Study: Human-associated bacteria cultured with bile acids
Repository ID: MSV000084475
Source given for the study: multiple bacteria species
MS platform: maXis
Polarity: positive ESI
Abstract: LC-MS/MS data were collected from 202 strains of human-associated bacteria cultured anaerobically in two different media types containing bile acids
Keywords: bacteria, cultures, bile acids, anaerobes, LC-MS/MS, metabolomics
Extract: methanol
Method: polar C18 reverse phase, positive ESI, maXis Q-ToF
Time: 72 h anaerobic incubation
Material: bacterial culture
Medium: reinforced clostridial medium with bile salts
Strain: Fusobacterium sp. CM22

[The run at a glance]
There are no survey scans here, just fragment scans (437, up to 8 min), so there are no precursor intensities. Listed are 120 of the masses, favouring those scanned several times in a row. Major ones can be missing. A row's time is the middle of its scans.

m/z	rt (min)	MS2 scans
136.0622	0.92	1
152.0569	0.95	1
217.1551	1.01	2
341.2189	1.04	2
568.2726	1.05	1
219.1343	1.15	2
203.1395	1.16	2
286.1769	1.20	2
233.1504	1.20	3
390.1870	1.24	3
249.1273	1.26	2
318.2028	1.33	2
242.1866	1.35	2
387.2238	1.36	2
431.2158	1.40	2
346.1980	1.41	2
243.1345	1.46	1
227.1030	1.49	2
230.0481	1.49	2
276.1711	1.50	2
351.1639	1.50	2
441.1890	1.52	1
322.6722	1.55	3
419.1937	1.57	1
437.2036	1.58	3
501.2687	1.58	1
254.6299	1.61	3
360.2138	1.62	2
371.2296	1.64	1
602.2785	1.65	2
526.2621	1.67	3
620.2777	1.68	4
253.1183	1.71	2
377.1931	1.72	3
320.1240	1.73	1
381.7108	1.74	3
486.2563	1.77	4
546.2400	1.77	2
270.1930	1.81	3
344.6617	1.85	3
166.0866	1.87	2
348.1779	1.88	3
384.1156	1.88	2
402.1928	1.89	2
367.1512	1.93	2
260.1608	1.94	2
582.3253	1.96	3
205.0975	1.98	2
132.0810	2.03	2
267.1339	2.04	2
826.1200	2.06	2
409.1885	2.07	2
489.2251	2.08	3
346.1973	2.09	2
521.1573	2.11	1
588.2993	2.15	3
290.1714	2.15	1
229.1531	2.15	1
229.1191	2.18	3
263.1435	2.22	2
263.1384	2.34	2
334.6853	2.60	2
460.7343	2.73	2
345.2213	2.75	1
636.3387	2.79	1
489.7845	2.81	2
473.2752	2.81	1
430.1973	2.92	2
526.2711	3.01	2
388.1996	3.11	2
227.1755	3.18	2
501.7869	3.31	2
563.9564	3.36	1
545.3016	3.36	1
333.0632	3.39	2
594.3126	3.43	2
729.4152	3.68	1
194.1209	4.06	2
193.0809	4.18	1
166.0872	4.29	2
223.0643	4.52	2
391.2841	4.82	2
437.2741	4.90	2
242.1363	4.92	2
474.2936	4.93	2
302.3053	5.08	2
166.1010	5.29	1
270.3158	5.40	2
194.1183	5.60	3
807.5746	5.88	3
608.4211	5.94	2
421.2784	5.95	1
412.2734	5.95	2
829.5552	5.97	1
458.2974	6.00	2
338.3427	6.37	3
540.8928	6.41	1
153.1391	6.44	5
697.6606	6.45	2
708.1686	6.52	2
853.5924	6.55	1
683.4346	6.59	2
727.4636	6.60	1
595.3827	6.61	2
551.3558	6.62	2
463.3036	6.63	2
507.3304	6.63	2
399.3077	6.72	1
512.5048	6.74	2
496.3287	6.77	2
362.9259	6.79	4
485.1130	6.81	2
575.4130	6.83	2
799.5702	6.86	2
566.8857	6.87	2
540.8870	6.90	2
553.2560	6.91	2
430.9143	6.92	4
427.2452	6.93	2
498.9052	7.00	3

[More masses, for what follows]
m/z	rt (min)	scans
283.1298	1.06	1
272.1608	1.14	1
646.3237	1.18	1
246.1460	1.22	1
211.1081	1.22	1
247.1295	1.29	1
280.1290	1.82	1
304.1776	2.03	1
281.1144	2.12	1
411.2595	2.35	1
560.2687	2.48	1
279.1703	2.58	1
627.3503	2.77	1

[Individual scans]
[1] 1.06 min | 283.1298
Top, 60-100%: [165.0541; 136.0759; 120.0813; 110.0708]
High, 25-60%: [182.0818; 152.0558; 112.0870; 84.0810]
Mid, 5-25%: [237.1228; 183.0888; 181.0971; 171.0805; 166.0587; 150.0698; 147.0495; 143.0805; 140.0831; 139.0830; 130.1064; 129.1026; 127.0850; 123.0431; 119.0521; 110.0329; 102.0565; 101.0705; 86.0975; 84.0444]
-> [M+H]+ of C13H18N2O5; a weak lead is Thr-Tyr, CC(O)C(N)C(=O)NC(Cc1ccc(O)cc1)C(=O)O or something close to it.
Structure candidates for C13H18N2O5 [M+H]+, most likely first: Thr-Tyr, CC(O)C(N)C(=O)NC(Cc1ccc(O)cc1)C(=O)O, p=40%; something else, p=60%
Assigned peaks: 84.0444 C4H6NO+; 84.0810 C5H10N+; 101.0705 C4H9N2O+; 120.0813 C8H10N+; 123.0431 C7H7O2+; 129.1026 C6H13N2O+; 136.0759 C8H10NO+; 152.0558 C4H10NO5+; 165.0541 C9H9O3+; 171.0805 C12H11O+; 181.0971 C9H13N2O2+; 182.0818 C9H12NO3+; 237.1228 C12H17N2O3+

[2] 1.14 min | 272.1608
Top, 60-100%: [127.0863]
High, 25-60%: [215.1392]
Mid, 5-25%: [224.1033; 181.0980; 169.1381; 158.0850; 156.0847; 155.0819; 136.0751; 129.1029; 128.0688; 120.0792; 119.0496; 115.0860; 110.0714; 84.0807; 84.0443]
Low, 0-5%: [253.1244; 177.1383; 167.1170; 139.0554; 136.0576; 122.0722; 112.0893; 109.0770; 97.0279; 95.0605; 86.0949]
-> [M+H]+ of C12H21N3O4; a weak lead is Gly-Pro-Val, CC(C)C(NC(=O)C1CCCN1C(=O)CN)C(=O)O or something close to it.
Assigned peaks: 84.0443 C4H6NO+; 84.0807 C5H10N+; 95.0605 C5H7N2+; 109.0770 C6H9N2+; 110.0714 C5H8N3+; 115.0860 C5H11N2O+; 119.0496 C8H7O+; 127.0863 C6H11N2O+; 129.1029 C6H13N2O+; 136.0751 C8H10NO+; 155.0819 C7H11N2O2+; 167.1170 C9H15N2O+; 181.0980 C9H13N2O2+; 215.1392 C10H19N2O3+; 224.1033 C10H14N3O3+

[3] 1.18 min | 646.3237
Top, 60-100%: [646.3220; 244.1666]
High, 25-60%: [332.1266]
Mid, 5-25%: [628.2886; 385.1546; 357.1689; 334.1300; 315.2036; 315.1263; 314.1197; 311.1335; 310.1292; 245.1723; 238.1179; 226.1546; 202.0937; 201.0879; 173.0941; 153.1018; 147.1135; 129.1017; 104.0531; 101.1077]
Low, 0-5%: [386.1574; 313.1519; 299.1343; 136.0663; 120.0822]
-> [M+H]+ of C27H47N7O9S; a weak lead is CSCCC(NC(=O)C(C)NC(=O)C(N)CCC(=O)O)C(=O)NC(C)C(=O)N1CCCC1C(=O)NC(CCCCN)C(=O)O or something close to it. Likely class: Polypeptides.
Assigned peaks: 101.1077 C5H13N2+; 104.0531 C4H10NS+; 129.1017 C6H13N2O+; 147.1135 C6H15N2O2+; 153.1018 C8H13N2O+; 173.0941 C10H11N3+•; 226.1546 C11H20N3O2+; 238.1179 C11H16N3O3+; 315.2036 C14H27N4O4+; 646.3220 C27H48N7O9S+ (precursor)

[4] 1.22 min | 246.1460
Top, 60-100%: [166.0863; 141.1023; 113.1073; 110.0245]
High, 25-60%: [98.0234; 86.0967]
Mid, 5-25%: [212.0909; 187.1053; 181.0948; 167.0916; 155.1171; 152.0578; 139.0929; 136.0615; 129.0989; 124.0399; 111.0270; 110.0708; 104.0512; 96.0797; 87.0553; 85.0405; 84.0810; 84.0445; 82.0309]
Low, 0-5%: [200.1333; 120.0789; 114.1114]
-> [M+H]+ of C10H19N3O4; a weak lead is Asn-Leu, CC(C)CC(NC(=O)C(N)CC(N)=O)C(=O)O or something close to it.
Assigned peaks: 84.0445 C4H6NO+; 84.0810 C5H10N+; 85.0405 C3H5N2O+; 86.0967 C5H12N+; 87.0553 C3H7N2O+; 98.0234 C4H4NO2+; 110.0245 C5H4NO2+; 110.0708 C5H8N3+; 113.1073 C6H13N2+; 124.0399 C6H6NO2+; 141.1023 C7H13N2O+; 155.1171 C8H15N2O+; 166.0863 C9H12NO2+

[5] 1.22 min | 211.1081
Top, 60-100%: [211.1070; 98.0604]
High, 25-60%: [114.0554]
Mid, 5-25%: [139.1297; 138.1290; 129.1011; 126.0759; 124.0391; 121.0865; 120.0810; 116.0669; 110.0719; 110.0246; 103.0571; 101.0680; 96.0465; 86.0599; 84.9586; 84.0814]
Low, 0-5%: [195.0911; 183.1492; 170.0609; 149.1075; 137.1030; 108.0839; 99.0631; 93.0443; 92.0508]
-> [M+H]+ of C10H14N2O3; a weak lead is Cyclic-Pro-hyp, O=C1C2CC(O)CN2C(=O)C2CCCN12 or something close to it. Likely class: Carboxylic acids and derivatives.
Assigned peaks: 84.0814 C5H10N+; 86.0599 C4H8NO+; 93.0443 C5H5N2+; 98.0604 C5H8NO+; 110.0246 C5H4NO2+; 114.0554 C5H8NO2+; 120.0810 C8H10N+; 124.0391 C6H6NO2+; 149.1075 C9H13N2+; 211.1070 C10H15N2O3+ (precursor)

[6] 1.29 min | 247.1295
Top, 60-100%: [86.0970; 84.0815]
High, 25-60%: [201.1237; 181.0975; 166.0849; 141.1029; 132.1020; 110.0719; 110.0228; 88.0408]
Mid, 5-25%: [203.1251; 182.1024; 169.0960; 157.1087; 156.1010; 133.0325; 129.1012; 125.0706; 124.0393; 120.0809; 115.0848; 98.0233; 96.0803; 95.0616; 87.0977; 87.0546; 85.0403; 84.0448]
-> [M+H]+ of C10H18N2O5; a weak lead is aspartylleucine, CC(C)CC(NC(=O)C(N)CC(=O)O)C(=O)O or something close to it.
Assigned peaks: 84.0448 C4H6NO+; 84.0815 C5H10N+; 85.0403 C3H5N2O+; 86.0970 C5H12N+; 87.0546 C3H7N2O+; 96.0803 C6H10N+; 98.0233 C4H4NO2+; 110.0228 C5H4NO2+; 120.0809 C8H10N+; 124.0393 C6H6NO2+; 125.0706 C6H9N2O+; 129.1012 C6H13N2O+; 132.1020 C6H14NO2+; 141.1029 C7H13N2O+; 156.1010 C8H14NO2+; 181.0975 C9H13N2O2+; 201.1237 C9H17N2O3+

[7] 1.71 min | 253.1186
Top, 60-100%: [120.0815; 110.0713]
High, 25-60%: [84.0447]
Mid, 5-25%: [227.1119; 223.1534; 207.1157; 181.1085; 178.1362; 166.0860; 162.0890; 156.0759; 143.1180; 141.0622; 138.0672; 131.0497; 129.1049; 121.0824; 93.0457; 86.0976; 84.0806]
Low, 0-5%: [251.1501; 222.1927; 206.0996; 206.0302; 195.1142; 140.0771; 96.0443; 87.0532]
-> Likely Ser-phe, NC(CO)C(=O)NC(Cc1ccccc1)C(=O)O or a close isomer (C12H16N2O4, [M+H]+). Likely class: Carboxylic acids and derivatives.
Structure candidates for C12H16N2O4 [M+H]+, most likely first: Ser-phe, NC(CO)C(=O)NC(Cc1ccccc1)C(=O)O, p=27%; H-Phe-Ser-OH, NC(Cc1ccccc1)C(=O)NC(CO)C(=O)O, p=5%; something else, p=68%
Assigned peaks: 84.0447 C4H6NO+; 84.0806 C5H10N+; 96.0443 C5H6NO+; 120.0815 C8H10N+; 131.0497 C9H7O+; 166.0860 C9H12NO2+

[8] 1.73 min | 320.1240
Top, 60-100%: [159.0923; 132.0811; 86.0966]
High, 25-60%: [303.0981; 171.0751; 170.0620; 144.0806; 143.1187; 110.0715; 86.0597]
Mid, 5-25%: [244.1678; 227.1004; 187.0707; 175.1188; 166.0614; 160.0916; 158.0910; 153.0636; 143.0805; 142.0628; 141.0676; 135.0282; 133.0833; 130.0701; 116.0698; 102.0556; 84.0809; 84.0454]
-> [M+H]+ of C15H17N3O5; a weak lead is Tryptophyl-Aspartate, NC(Cc1c[nH]c2ccccc12)C(=O)NC(CC(=O)O)C(=O)O or something close to it.
Assigned peaks: 84.0809 C5H10N+; 86.0597 C4H8NO+; 86.0966 C5H12N+; 102.0556 C4H8NO2+; 110.0715 C5H8N3+; 116.0698 C5H10NO2+; 132.0811 C9H10N+; 135.0282 C4H7O5+; 144.0806 C10H10N+; 159.0923 C10H11N2+; 166.0614 C7H8N3O2+; 187.0707 C7H11N2O4+; 303.0981 C15H15N2O5+

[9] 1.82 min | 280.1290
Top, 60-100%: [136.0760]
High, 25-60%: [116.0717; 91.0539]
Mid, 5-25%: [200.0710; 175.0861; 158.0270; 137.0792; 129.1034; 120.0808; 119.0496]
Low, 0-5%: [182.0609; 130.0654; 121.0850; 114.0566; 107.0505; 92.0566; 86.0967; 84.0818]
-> [M+H]+ of C13H17N3O4; a weak lead is asparaginyl-phenylalanine, NC(=O)CC(N)C(=O)NC(Cc1ccccc1)C(=O)O or something close to it.
Assigned peaks: 91.0539 C7H7+; 119.0496 C8H7O+; 120.0808 C8H10N+; 136.0760 C8H10NO+; 175.0861 C10H11N2O+; 200.0710 C12H10NO2+

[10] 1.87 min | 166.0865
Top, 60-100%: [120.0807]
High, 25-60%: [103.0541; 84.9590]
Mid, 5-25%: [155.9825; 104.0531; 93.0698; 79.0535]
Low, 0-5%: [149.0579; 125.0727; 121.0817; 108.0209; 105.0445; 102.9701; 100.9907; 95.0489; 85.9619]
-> Tentatively Phenylalanine, NC(Cc1ccccc1)C(=O)O (C9H11NO2, [M+H]+).
Structure candidates for C9H11NO2 [M+H]+, most likely first: Phenylalanine, NC(Cc1ccccc1)C(=O)O, p=58%; something else, p=42%
Assigned peaks: 79.0535 C6H7+; 93.0698 C7H9+; 103.0541 C8H7+; 120.0807 C8H10N+

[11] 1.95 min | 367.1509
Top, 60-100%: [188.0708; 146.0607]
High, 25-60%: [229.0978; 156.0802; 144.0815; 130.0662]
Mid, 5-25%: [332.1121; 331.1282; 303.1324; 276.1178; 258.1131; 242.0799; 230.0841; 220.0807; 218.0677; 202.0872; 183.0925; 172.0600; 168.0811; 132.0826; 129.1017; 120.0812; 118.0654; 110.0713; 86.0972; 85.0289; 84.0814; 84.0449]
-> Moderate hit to 1-beta-D-Glucopyranosyl-L-tryptophan, NC(Cc1cn(C2OC(CO)C(O)C(O)C2O)c2ccccc12)C(=O)O; C17H22N2O7 as [M+H]+. The formula is firmer than the structure.
Assigned peaks: 85.0289 C4H5O2+; 118.0654 C8H8N+; 144.0815 C10H10N+; 146.0607 C9H8NO+; 156.0802 C11H10N+; 168.0811 C12H10N+; 172.0600 C7H10NO4+; 183.0925 C12H11N2+; 188.0708 C11H10NO2+; 202.0872 C12H12NO2+; 218.0677 C11H10N2O3+•; 220.0807 C8H14NO6+; 229.0978 C13H13N2O2+; 230.0841 C16H10N2+•; 258.1131 C15H16NO3+; 303.1324 C16H19N2O4+; 332.1121 C17H18NO6+

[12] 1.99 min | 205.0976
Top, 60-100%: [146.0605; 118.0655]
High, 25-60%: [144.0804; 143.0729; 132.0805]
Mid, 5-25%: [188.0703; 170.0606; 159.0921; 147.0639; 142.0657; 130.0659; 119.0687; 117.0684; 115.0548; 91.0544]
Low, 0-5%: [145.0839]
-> Putatively Tryptophan (C11H12N2O2, [M+H]+): NC(Cc1c[nH]c2ccccc12)C(=O)O.
Assigned peaks: 91.0544 C7H7+; 115.0548 C9H7+; 118.0655 C8H8N+ from *c1c[nH]c2ccccc12; 130.0659 C9H8N+ indolylmethyl (quinolinium); 132.0805 C9H10N+ from *Cc1c[nH]c2ccccc12; 142.0657 C10H8N+; 143.0729 C10H9N+•; 144.0804 C10H10N+; 146.0605 C9H8NO+; 159.0921 C10H11N2+ tryptophan immonium; 170.0606 C11H8NO+; 188.0703 C11H10NO2+

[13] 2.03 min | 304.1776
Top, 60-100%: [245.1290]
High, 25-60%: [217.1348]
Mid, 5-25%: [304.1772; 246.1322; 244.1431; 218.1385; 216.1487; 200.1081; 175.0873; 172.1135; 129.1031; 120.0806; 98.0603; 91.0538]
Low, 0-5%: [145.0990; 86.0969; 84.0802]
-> Likely N=C(N)NCCCC1NC(=O)C(Cc2ccccc2)NC1=O or a close isomer (C15H21N5O2, [M+H]+). Likely class: Carboxylic acids and derivatives.
Assigned peaks: 86.0969 C5H12N+; 91.0538 C7H7+; 98.0603 C5H8NO+; 120.0806 C8H10N+; 129.1031 C6H13N2O+; 175.0873 C10H11N2O+; 200.1081 C13H14NO+; 216.1487 C13H18N3+; 217.1348 C13H17N2O+; 244.1431 C14H18N3O+; 245.1290 C14H17N2O2+; 304.1772 C15H22N5O2+ (precursor)

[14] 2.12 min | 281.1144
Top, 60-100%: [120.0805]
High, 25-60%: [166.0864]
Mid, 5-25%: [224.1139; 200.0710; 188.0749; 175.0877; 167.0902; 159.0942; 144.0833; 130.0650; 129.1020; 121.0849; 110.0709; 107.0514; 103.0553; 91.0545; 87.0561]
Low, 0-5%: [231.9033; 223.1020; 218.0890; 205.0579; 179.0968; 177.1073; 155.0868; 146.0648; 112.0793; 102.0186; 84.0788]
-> [M+H]+ of C13H16N2O5; a weak lead is Asp-Phe, NC(CC(=O)O)C(=O)NC(Cc1ccccc1)C(=O)O or something close to it. Likely class: Carboxylic acids and derivatives.
Assigned peaks: 87.0561 C3H7N2O+; 91.0545 C7H7+; 120.0805 C8H10N+; 129.1020 C6H13N2O+; 130.0650 C9H8N+; 166.0864 C9H12NO2+; 200.0710 C12H10NO2+

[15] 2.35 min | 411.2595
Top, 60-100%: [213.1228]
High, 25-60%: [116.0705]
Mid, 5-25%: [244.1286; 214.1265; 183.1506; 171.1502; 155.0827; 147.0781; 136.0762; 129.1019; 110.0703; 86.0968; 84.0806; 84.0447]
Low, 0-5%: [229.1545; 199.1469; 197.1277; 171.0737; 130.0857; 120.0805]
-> [M+H]+ of C20H34N4O5; a weak lead is CC(C)C(N)C(=O)NC(C(=O)N1CCCC1C(=O)N1CCCC1C(=O)O)C(C)C or something close to it.
Assigned peaks: 84.0447 C4H6NO+; 84.0806 C5H10N+; 86.0968 C5H12N+; 110.0703 C5H8N3+; 116.0705 C5H10NO2+; 120.0805 C8H10N+; 129.1019 C6H13N2O+; 136.0762 C8H10NO+; 171.1502 C9H19N2O+; 197.1277 C10H17N2O2+; 213.1228 C10H17N2O3+; 229.1545 C11H21N2O3+; 244.1286 C10H18N3O4+

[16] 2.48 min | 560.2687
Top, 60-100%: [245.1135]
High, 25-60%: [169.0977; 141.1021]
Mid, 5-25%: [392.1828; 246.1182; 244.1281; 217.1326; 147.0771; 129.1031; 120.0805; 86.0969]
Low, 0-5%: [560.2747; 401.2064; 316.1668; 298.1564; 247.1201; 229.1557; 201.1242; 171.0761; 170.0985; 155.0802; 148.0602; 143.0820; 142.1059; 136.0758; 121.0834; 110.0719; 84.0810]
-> Likely CC(N)C(=O)N1CCCC1C(=O)NC(Cc1ccccc1)C(=O)N1CCCC1C(=O)NC(CCC(=O)O)C(=O)O or a close isomer (C27H37N5O8, [M+H]+).
Assigned peaks: 84.0810 C5H10N+; 86.0969 C5H12N+; 120.0805 C8H10N+; 129.1031 C6H13N2O+; 136.0758 C8H10NO+; 141.1021 C7H13N2O+; 147.0771 C5H11N2O3+; 169.0977 C8H13N2O2+; 201.1242 C9H17N2O3+; 217.1326 C13H17N2O+; 244.1281 C10H18N3O4+; 245.1135 C10H17N2O5+; 392.1828 C19H26N3O6+; 401.2064 C22H29N2O5+; 560.2747 C27H38N5O8+ (precursor)

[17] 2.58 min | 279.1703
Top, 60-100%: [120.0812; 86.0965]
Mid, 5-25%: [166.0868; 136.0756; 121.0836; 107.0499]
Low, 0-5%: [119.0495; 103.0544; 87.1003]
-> Likely H-Ile-Phe, CCC(C)C(N)C(=O)NC(Cc1ccccc1)C(=O)O or a close isomer (C15H22N2O3, [M+H]+). Likely class: Carboxylic acids and derivatives.
Assigned peaks: 86.0965 C5H12N+; 107.0499 C7H7O+; 120.0812 C8H10N+; 136.0756 C8H10NO+; 166.0868 C9H12NO2+

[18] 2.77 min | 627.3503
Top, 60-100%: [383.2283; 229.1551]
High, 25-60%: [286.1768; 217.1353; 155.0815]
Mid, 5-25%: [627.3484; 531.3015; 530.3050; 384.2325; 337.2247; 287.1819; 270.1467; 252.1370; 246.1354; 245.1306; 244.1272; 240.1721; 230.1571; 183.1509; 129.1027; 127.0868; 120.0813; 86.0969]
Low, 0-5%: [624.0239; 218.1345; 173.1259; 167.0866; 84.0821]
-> [M+H]+ of C32H46N6O7; a weak lead is Isoleucine, L-prolyl-phenylalanyl-prolylglycyl-prolyl-, CCC(C)C(NC(=O)C1CCCN1C(=O)CNC(=O)C1CCCN1C(=O)C(Cc1ccccc1)NC(=O)C1CCCN1)C(=O)O or something close to it.
Assigned peaks: 86.0969 C5H12N+; 120.0813 C8H10N+; 127.0868 C6H11N2O+; 129.1027 C6H13N2O+; 155.0815 C7H11N2O2+; 229.1551 C11H21N2O3+; 286.1768 C13H24N3O4+; 383.2283 C18H31N4O5+; 627.3484 C32H47N6O7+ (precursor)

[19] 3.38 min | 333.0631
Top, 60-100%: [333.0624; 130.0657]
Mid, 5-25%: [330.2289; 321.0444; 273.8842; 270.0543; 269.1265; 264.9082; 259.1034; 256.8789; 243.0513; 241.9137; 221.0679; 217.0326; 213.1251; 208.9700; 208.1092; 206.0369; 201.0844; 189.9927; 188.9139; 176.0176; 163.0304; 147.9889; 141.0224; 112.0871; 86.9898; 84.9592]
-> Tentatively Sulfadimethoxine, COc1cc(NS(=O)(=O)c2ccc(N)cc2)nc(OC)n1 (C12H14N4O4S, [M+Na]+). This ion alone may not settle the call.
Assigned peaks: 86.9898 C3H3OS+; 112.0871 C5H10N3+; 130.0657 C9H8N+; 163.0304 C6H8N2NaS+; 208.1092 C10H14N3O2+; 217.0326 C7H6N4NaO3+; 221.0679 C9H9N4O3+; 270.0543 C10H12N3O4S+; 333.0624 C12H14N4NaO4S+ (precursor)

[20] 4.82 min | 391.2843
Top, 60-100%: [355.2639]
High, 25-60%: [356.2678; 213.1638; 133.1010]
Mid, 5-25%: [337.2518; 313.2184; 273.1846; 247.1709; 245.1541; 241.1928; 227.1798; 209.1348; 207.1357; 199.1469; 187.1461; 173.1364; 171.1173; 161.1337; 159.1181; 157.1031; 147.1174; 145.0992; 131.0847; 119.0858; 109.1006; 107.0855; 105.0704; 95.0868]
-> Neutral formula C24H40O5 ([M+H-H2O]+); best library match cholic acid, SMILES CC(CCC(=O)O)C1CCC2C3C(O)CC4CC(O)CCC4(C)C3CC(O)C12C.
Assigned peaks: 105.0704 C8H9+; 107.0855 C8H11+; 109.1006 C8H13+; 119.0858 C9H11+; 131.0847 C10H11+; 133.1010 C10H13+; 147.1174 C11H15+; 171.1173 C13H15+; 199.1469 C15H19+; 213.1638 C16H21+; 227.1798 C17H23+; 245.1541 C16H21O2+; 273.1846 C18H25O2+; 337.2518 C24H33O+; 355.2639 C24H35O2+

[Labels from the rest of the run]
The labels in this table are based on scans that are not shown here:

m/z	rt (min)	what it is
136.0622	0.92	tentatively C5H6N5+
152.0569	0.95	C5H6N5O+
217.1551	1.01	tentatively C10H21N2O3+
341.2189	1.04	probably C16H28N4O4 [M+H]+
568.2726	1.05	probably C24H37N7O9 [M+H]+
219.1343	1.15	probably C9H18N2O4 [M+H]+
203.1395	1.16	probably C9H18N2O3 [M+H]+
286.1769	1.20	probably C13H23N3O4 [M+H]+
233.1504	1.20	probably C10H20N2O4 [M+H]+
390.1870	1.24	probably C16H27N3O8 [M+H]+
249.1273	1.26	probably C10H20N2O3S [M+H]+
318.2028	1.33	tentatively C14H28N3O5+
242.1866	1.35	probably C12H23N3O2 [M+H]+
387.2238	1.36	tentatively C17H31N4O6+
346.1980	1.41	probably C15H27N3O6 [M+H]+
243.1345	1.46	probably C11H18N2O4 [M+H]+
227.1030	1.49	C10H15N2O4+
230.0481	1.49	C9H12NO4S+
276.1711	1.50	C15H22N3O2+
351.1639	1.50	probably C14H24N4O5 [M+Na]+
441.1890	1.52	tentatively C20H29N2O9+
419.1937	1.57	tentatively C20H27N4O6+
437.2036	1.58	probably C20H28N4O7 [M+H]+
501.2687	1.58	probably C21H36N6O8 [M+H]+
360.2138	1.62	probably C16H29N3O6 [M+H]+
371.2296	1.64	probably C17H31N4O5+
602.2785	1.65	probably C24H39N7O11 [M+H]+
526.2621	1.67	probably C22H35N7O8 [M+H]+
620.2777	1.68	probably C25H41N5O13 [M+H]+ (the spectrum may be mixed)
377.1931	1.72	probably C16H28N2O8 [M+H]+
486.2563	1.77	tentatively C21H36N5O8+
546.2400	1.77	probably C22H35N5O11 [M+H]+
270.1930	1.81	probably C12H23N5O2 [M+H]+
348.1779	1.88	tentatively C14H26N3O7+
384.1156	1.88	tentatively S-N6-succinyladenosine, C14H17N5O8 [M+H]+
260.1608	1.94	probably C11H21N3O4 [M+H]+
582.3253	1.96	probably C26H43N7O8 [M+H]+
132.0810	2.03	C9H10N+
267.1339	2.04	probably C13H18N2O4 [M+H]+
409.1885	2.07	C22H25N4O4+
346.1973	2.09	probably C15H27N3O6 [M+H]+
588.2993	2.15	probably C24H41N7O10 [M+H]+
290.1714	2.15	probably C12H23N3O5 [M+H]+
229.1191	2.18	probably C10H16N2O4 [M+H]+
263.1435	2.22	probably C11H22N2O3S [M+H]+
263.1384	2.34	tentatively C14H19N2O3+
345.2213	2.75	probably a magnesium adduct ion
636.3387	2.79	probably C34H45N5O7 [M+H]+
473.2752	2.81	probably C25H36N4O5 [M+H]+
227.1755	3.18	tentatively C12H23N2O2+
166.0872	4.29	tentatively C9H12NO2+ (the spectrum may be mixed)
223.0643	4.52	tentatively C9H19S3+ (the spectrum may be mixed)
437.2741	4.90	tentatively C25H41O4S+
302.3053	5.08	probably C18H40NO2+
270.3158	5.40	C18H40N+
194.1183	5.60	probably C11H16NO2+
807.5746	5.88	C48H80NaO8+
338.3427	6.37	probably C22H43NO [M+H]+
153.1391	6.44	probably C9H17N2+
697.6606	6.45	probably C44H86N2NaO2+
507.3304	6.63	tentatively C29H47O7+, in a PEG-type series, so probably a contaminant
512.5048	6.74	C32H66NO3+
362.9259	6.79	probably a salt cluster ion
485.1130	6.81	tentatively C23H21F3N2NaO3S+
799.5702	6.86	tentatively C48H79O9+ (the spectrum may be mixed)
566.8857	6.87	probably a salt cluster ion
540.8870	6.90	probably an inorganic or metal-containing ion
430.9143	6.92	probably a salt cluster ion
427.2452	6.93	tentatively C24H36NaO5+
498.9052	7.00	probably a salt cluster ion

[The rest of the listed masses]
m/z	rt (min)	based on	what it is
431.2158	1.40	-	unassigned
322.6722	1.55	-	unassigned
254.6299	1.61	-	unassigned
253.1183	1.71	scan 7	likely Ser-phe or an isomer, C12H16N2O4 [M+H]+
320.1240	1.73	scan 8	tentatively Tryptophyl-Aspartate or an isomer, C15H17N3O5 [M+H]+
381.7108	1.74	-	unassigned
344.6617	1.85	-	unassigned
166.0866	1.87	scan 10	tentatively Phenylalanine, C9H11NO2 [M+H]+
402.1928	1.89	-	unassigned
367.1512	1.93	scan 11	tentatively 1-beta-D-Glucopyranosyl-L-tryptophan or an isomer, C17H22N2O7 [M+H]+
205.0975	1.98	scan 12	putatively Tryptophan, C11H12N2O2 [M+H]+
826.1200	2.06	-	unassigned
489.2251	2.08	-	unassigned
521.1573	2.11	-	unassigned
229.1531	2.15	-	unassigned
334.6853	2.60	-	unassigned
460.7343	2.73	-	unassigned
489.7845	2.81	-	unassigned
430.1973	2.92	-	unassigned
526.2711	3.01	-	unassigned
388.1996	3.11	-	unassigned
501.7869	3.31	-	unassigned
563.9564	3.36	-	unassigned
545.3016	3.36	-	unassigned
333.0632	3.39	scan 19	tentatively Sulfadimethoxine, C12H14N4O4S [M+Na]+, often an added standard
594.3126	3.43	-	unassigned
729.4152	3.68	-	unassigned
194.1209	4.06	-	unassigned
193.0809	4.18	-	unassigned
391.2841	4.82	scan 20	putatively cholic acid, C24H40O5 [M+H-H2O]+
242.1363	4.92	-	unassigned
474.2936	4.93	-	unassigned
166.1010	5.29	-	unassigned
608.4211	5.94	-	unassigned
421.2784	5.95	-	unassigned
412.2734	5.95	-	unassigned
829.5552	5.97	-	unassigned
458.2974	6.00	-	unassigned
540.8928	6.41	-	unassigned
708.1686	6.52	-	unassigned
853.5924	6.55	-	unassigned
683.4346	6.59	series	probably a PEG-type polymer or detergent, one of a series with steps of C2H4O
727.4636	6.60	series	probably a PEG-type polymer or detergent, one of a series with steps of C2H4O
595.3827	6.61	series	probably a PEG-type polymer or detergent, one of a series with steps of C2H4O
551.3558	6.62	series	probably a PEG-type polymer or detergent, one of a series with steps of C2H4O
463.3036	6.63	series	probably a PEG-type polymer or detergent, one of a series with steps of C2H4O
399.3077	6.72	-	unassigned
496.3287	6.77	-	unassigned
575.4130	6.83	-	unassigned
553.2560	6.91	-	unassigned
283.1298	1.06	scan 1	tentatively Thr-Tyr or an isomer, C13H18N2O5 [M+H]+
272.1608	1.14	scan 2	tentatively Gly-Pro-Val or an isomer, C12H21N3O4 [M+H]+
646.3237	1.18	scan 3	tentatively CSCCC(NC(=O)C(C)NC(=O)C(N)CCC(=O)O)C(=O)NC(C)C(=O)N1CCCC1C(=O)NC(CCCCN)C(=O)O or an isomer, C27H47N7O9S [M+H]+
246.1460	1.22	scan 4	tentatively Asn-Leu or an isomer, C10H19N3O4 [M+H]+
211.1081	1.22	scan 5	tentatively Cyclic-Pro-hyp or an isomer, C10H14N2O3 [M+H]+
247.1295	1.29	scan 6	tentatively aspartylleucine or an isomer, C10H18N2O5 [M+H]+
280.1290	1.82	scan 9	tentatively asparaginyl-phenylalanine or an isomer, C13H17N3O4 [M+H]+
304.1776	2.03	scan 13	likely N=C(N)NCCCC1NC(=O)C(Cc2ccccc2)NC1=O or an isomer, C15H21N5O2 [M+H]+
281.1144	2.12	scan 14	tentatively Asp-Phe or an isomer, C13H16N2O5 [M+H]+
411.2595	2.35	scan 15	tentatively CC(C)C(N)C(=O)NC(C(=O)N1CCCC1C(=O)N1CCCC1C(=O)O)C(C)C or an isomer, C20H34N4O5 [M+H]+
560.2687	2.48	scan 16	likely CC(N)C(=O)N1CCCC1C(=O)NC(Cc1ccccc1)C(=O)N1CCCC1C(=O)NC(CCC(=O)O)C(=O)O or an isomer, C27H37N5O8 [M+H]+
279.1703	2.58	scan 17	likely H-Ile-Phe or an isomer, C15H22N2O3 [M+H]+
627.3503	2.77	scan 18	tentatively Isoleucine, L-prolyl-phenylalanyl-prolylglycyl-prolyl- or an isomer, C32H46N6O7 [M+H]+

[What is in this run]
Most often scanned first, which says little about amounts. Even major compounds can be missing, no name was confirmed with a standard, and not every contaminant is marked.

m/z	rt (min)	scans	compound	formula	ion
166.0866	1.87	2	tentatively Phenylalanine	C9H11NO2	[M+H]+
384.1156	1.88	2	tentatively S-N6-succinyladenosine	C14H17N5O8	[M+H]+
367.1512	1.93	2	tentatively 1-beta-D-Glucopyranosyl-L-tryptophan or an isomer	C17H22N2O7	[M+H]+
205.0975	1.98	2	putatively Tryptophan	C11H12N2O2	[M+H]+
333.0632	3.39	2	tentatively Sulfadimethoxine, often an added standard	C12H14N4O4S	[M+Na]+
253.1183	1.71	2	likely Ser-phe or an isomer	C12H16N2O4	[M+H]+
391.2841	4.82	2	putatively cholic acid	C24H40O5	[M+H-H2O]+
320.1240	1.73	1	tentatively Tryptophyl-Aspartate or an isomer	C15H17N3O5	[M+H]+
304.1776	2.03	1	likely N=C(N)NCCCC1NC(=O)C(Cc2ccccc2)NC1=O or an isomer	C15H21N5O2	[M+H]+
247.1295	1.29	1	tentatively aspartylleucine or an isomer	C10H18N2O5	[M+H]+
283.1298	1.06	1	tentatively Thr-Tyr or an isomer	C13H18N2O5	[M+H]+
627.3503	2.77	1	tentatively Isoleucine, L-prolyl-phenylalanyl-prolylglycyl-prolyl- or an isomer	C32H46N6O7	[M+H]+
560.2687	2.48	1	likely CC(N)C(=O)N1CCCC1C(=O)NC(Cc1ccccc1)C(=O)N1CCCC1C(=O)NC(CCC(=O)O)C(=O)O or an isomer	C27H37N5O8	[M+H]+
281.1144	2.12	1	tentatively Asp-Phe or an isomer	C13H16N2O5	[M+H]+
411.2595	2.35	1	tentatively CC(C)C(N)C(=O)NC(C(=O)N1CCCC1C(=O)N1CCCC1C(=O)O)C(C)C or an isomer	C20H34N4O5	[M+H]+
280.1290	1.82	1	tentatively asparaginyl-phenylalanine or an isomer	C13H17N3O4	[M+H]+
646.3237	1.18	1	tentatively CSCCC(NC(=O)C(C)NC(=O)C(N)CCC(=O)O)C(=O)NC(C)C(=O)N1CCCC1C(=O)NC(CCCCN)C(=O)O or an isomer	C27H47N7O9S	[M+H]+
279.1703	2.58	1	likely H-Ile-Phe or an isomer	C15H22N2O3	[M+H]+
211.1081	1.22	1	tentatively Cyclic-Pro-hyp or an isomer	C10H14N2O3	[M+H]+
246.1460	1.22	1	tentatively Asn-Leu or an isomer	C10H19N3O4	[M+H]+
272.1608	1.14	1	tentatively Gly-Pro-Val or an isomer	C12H21N3O4	[M+H]+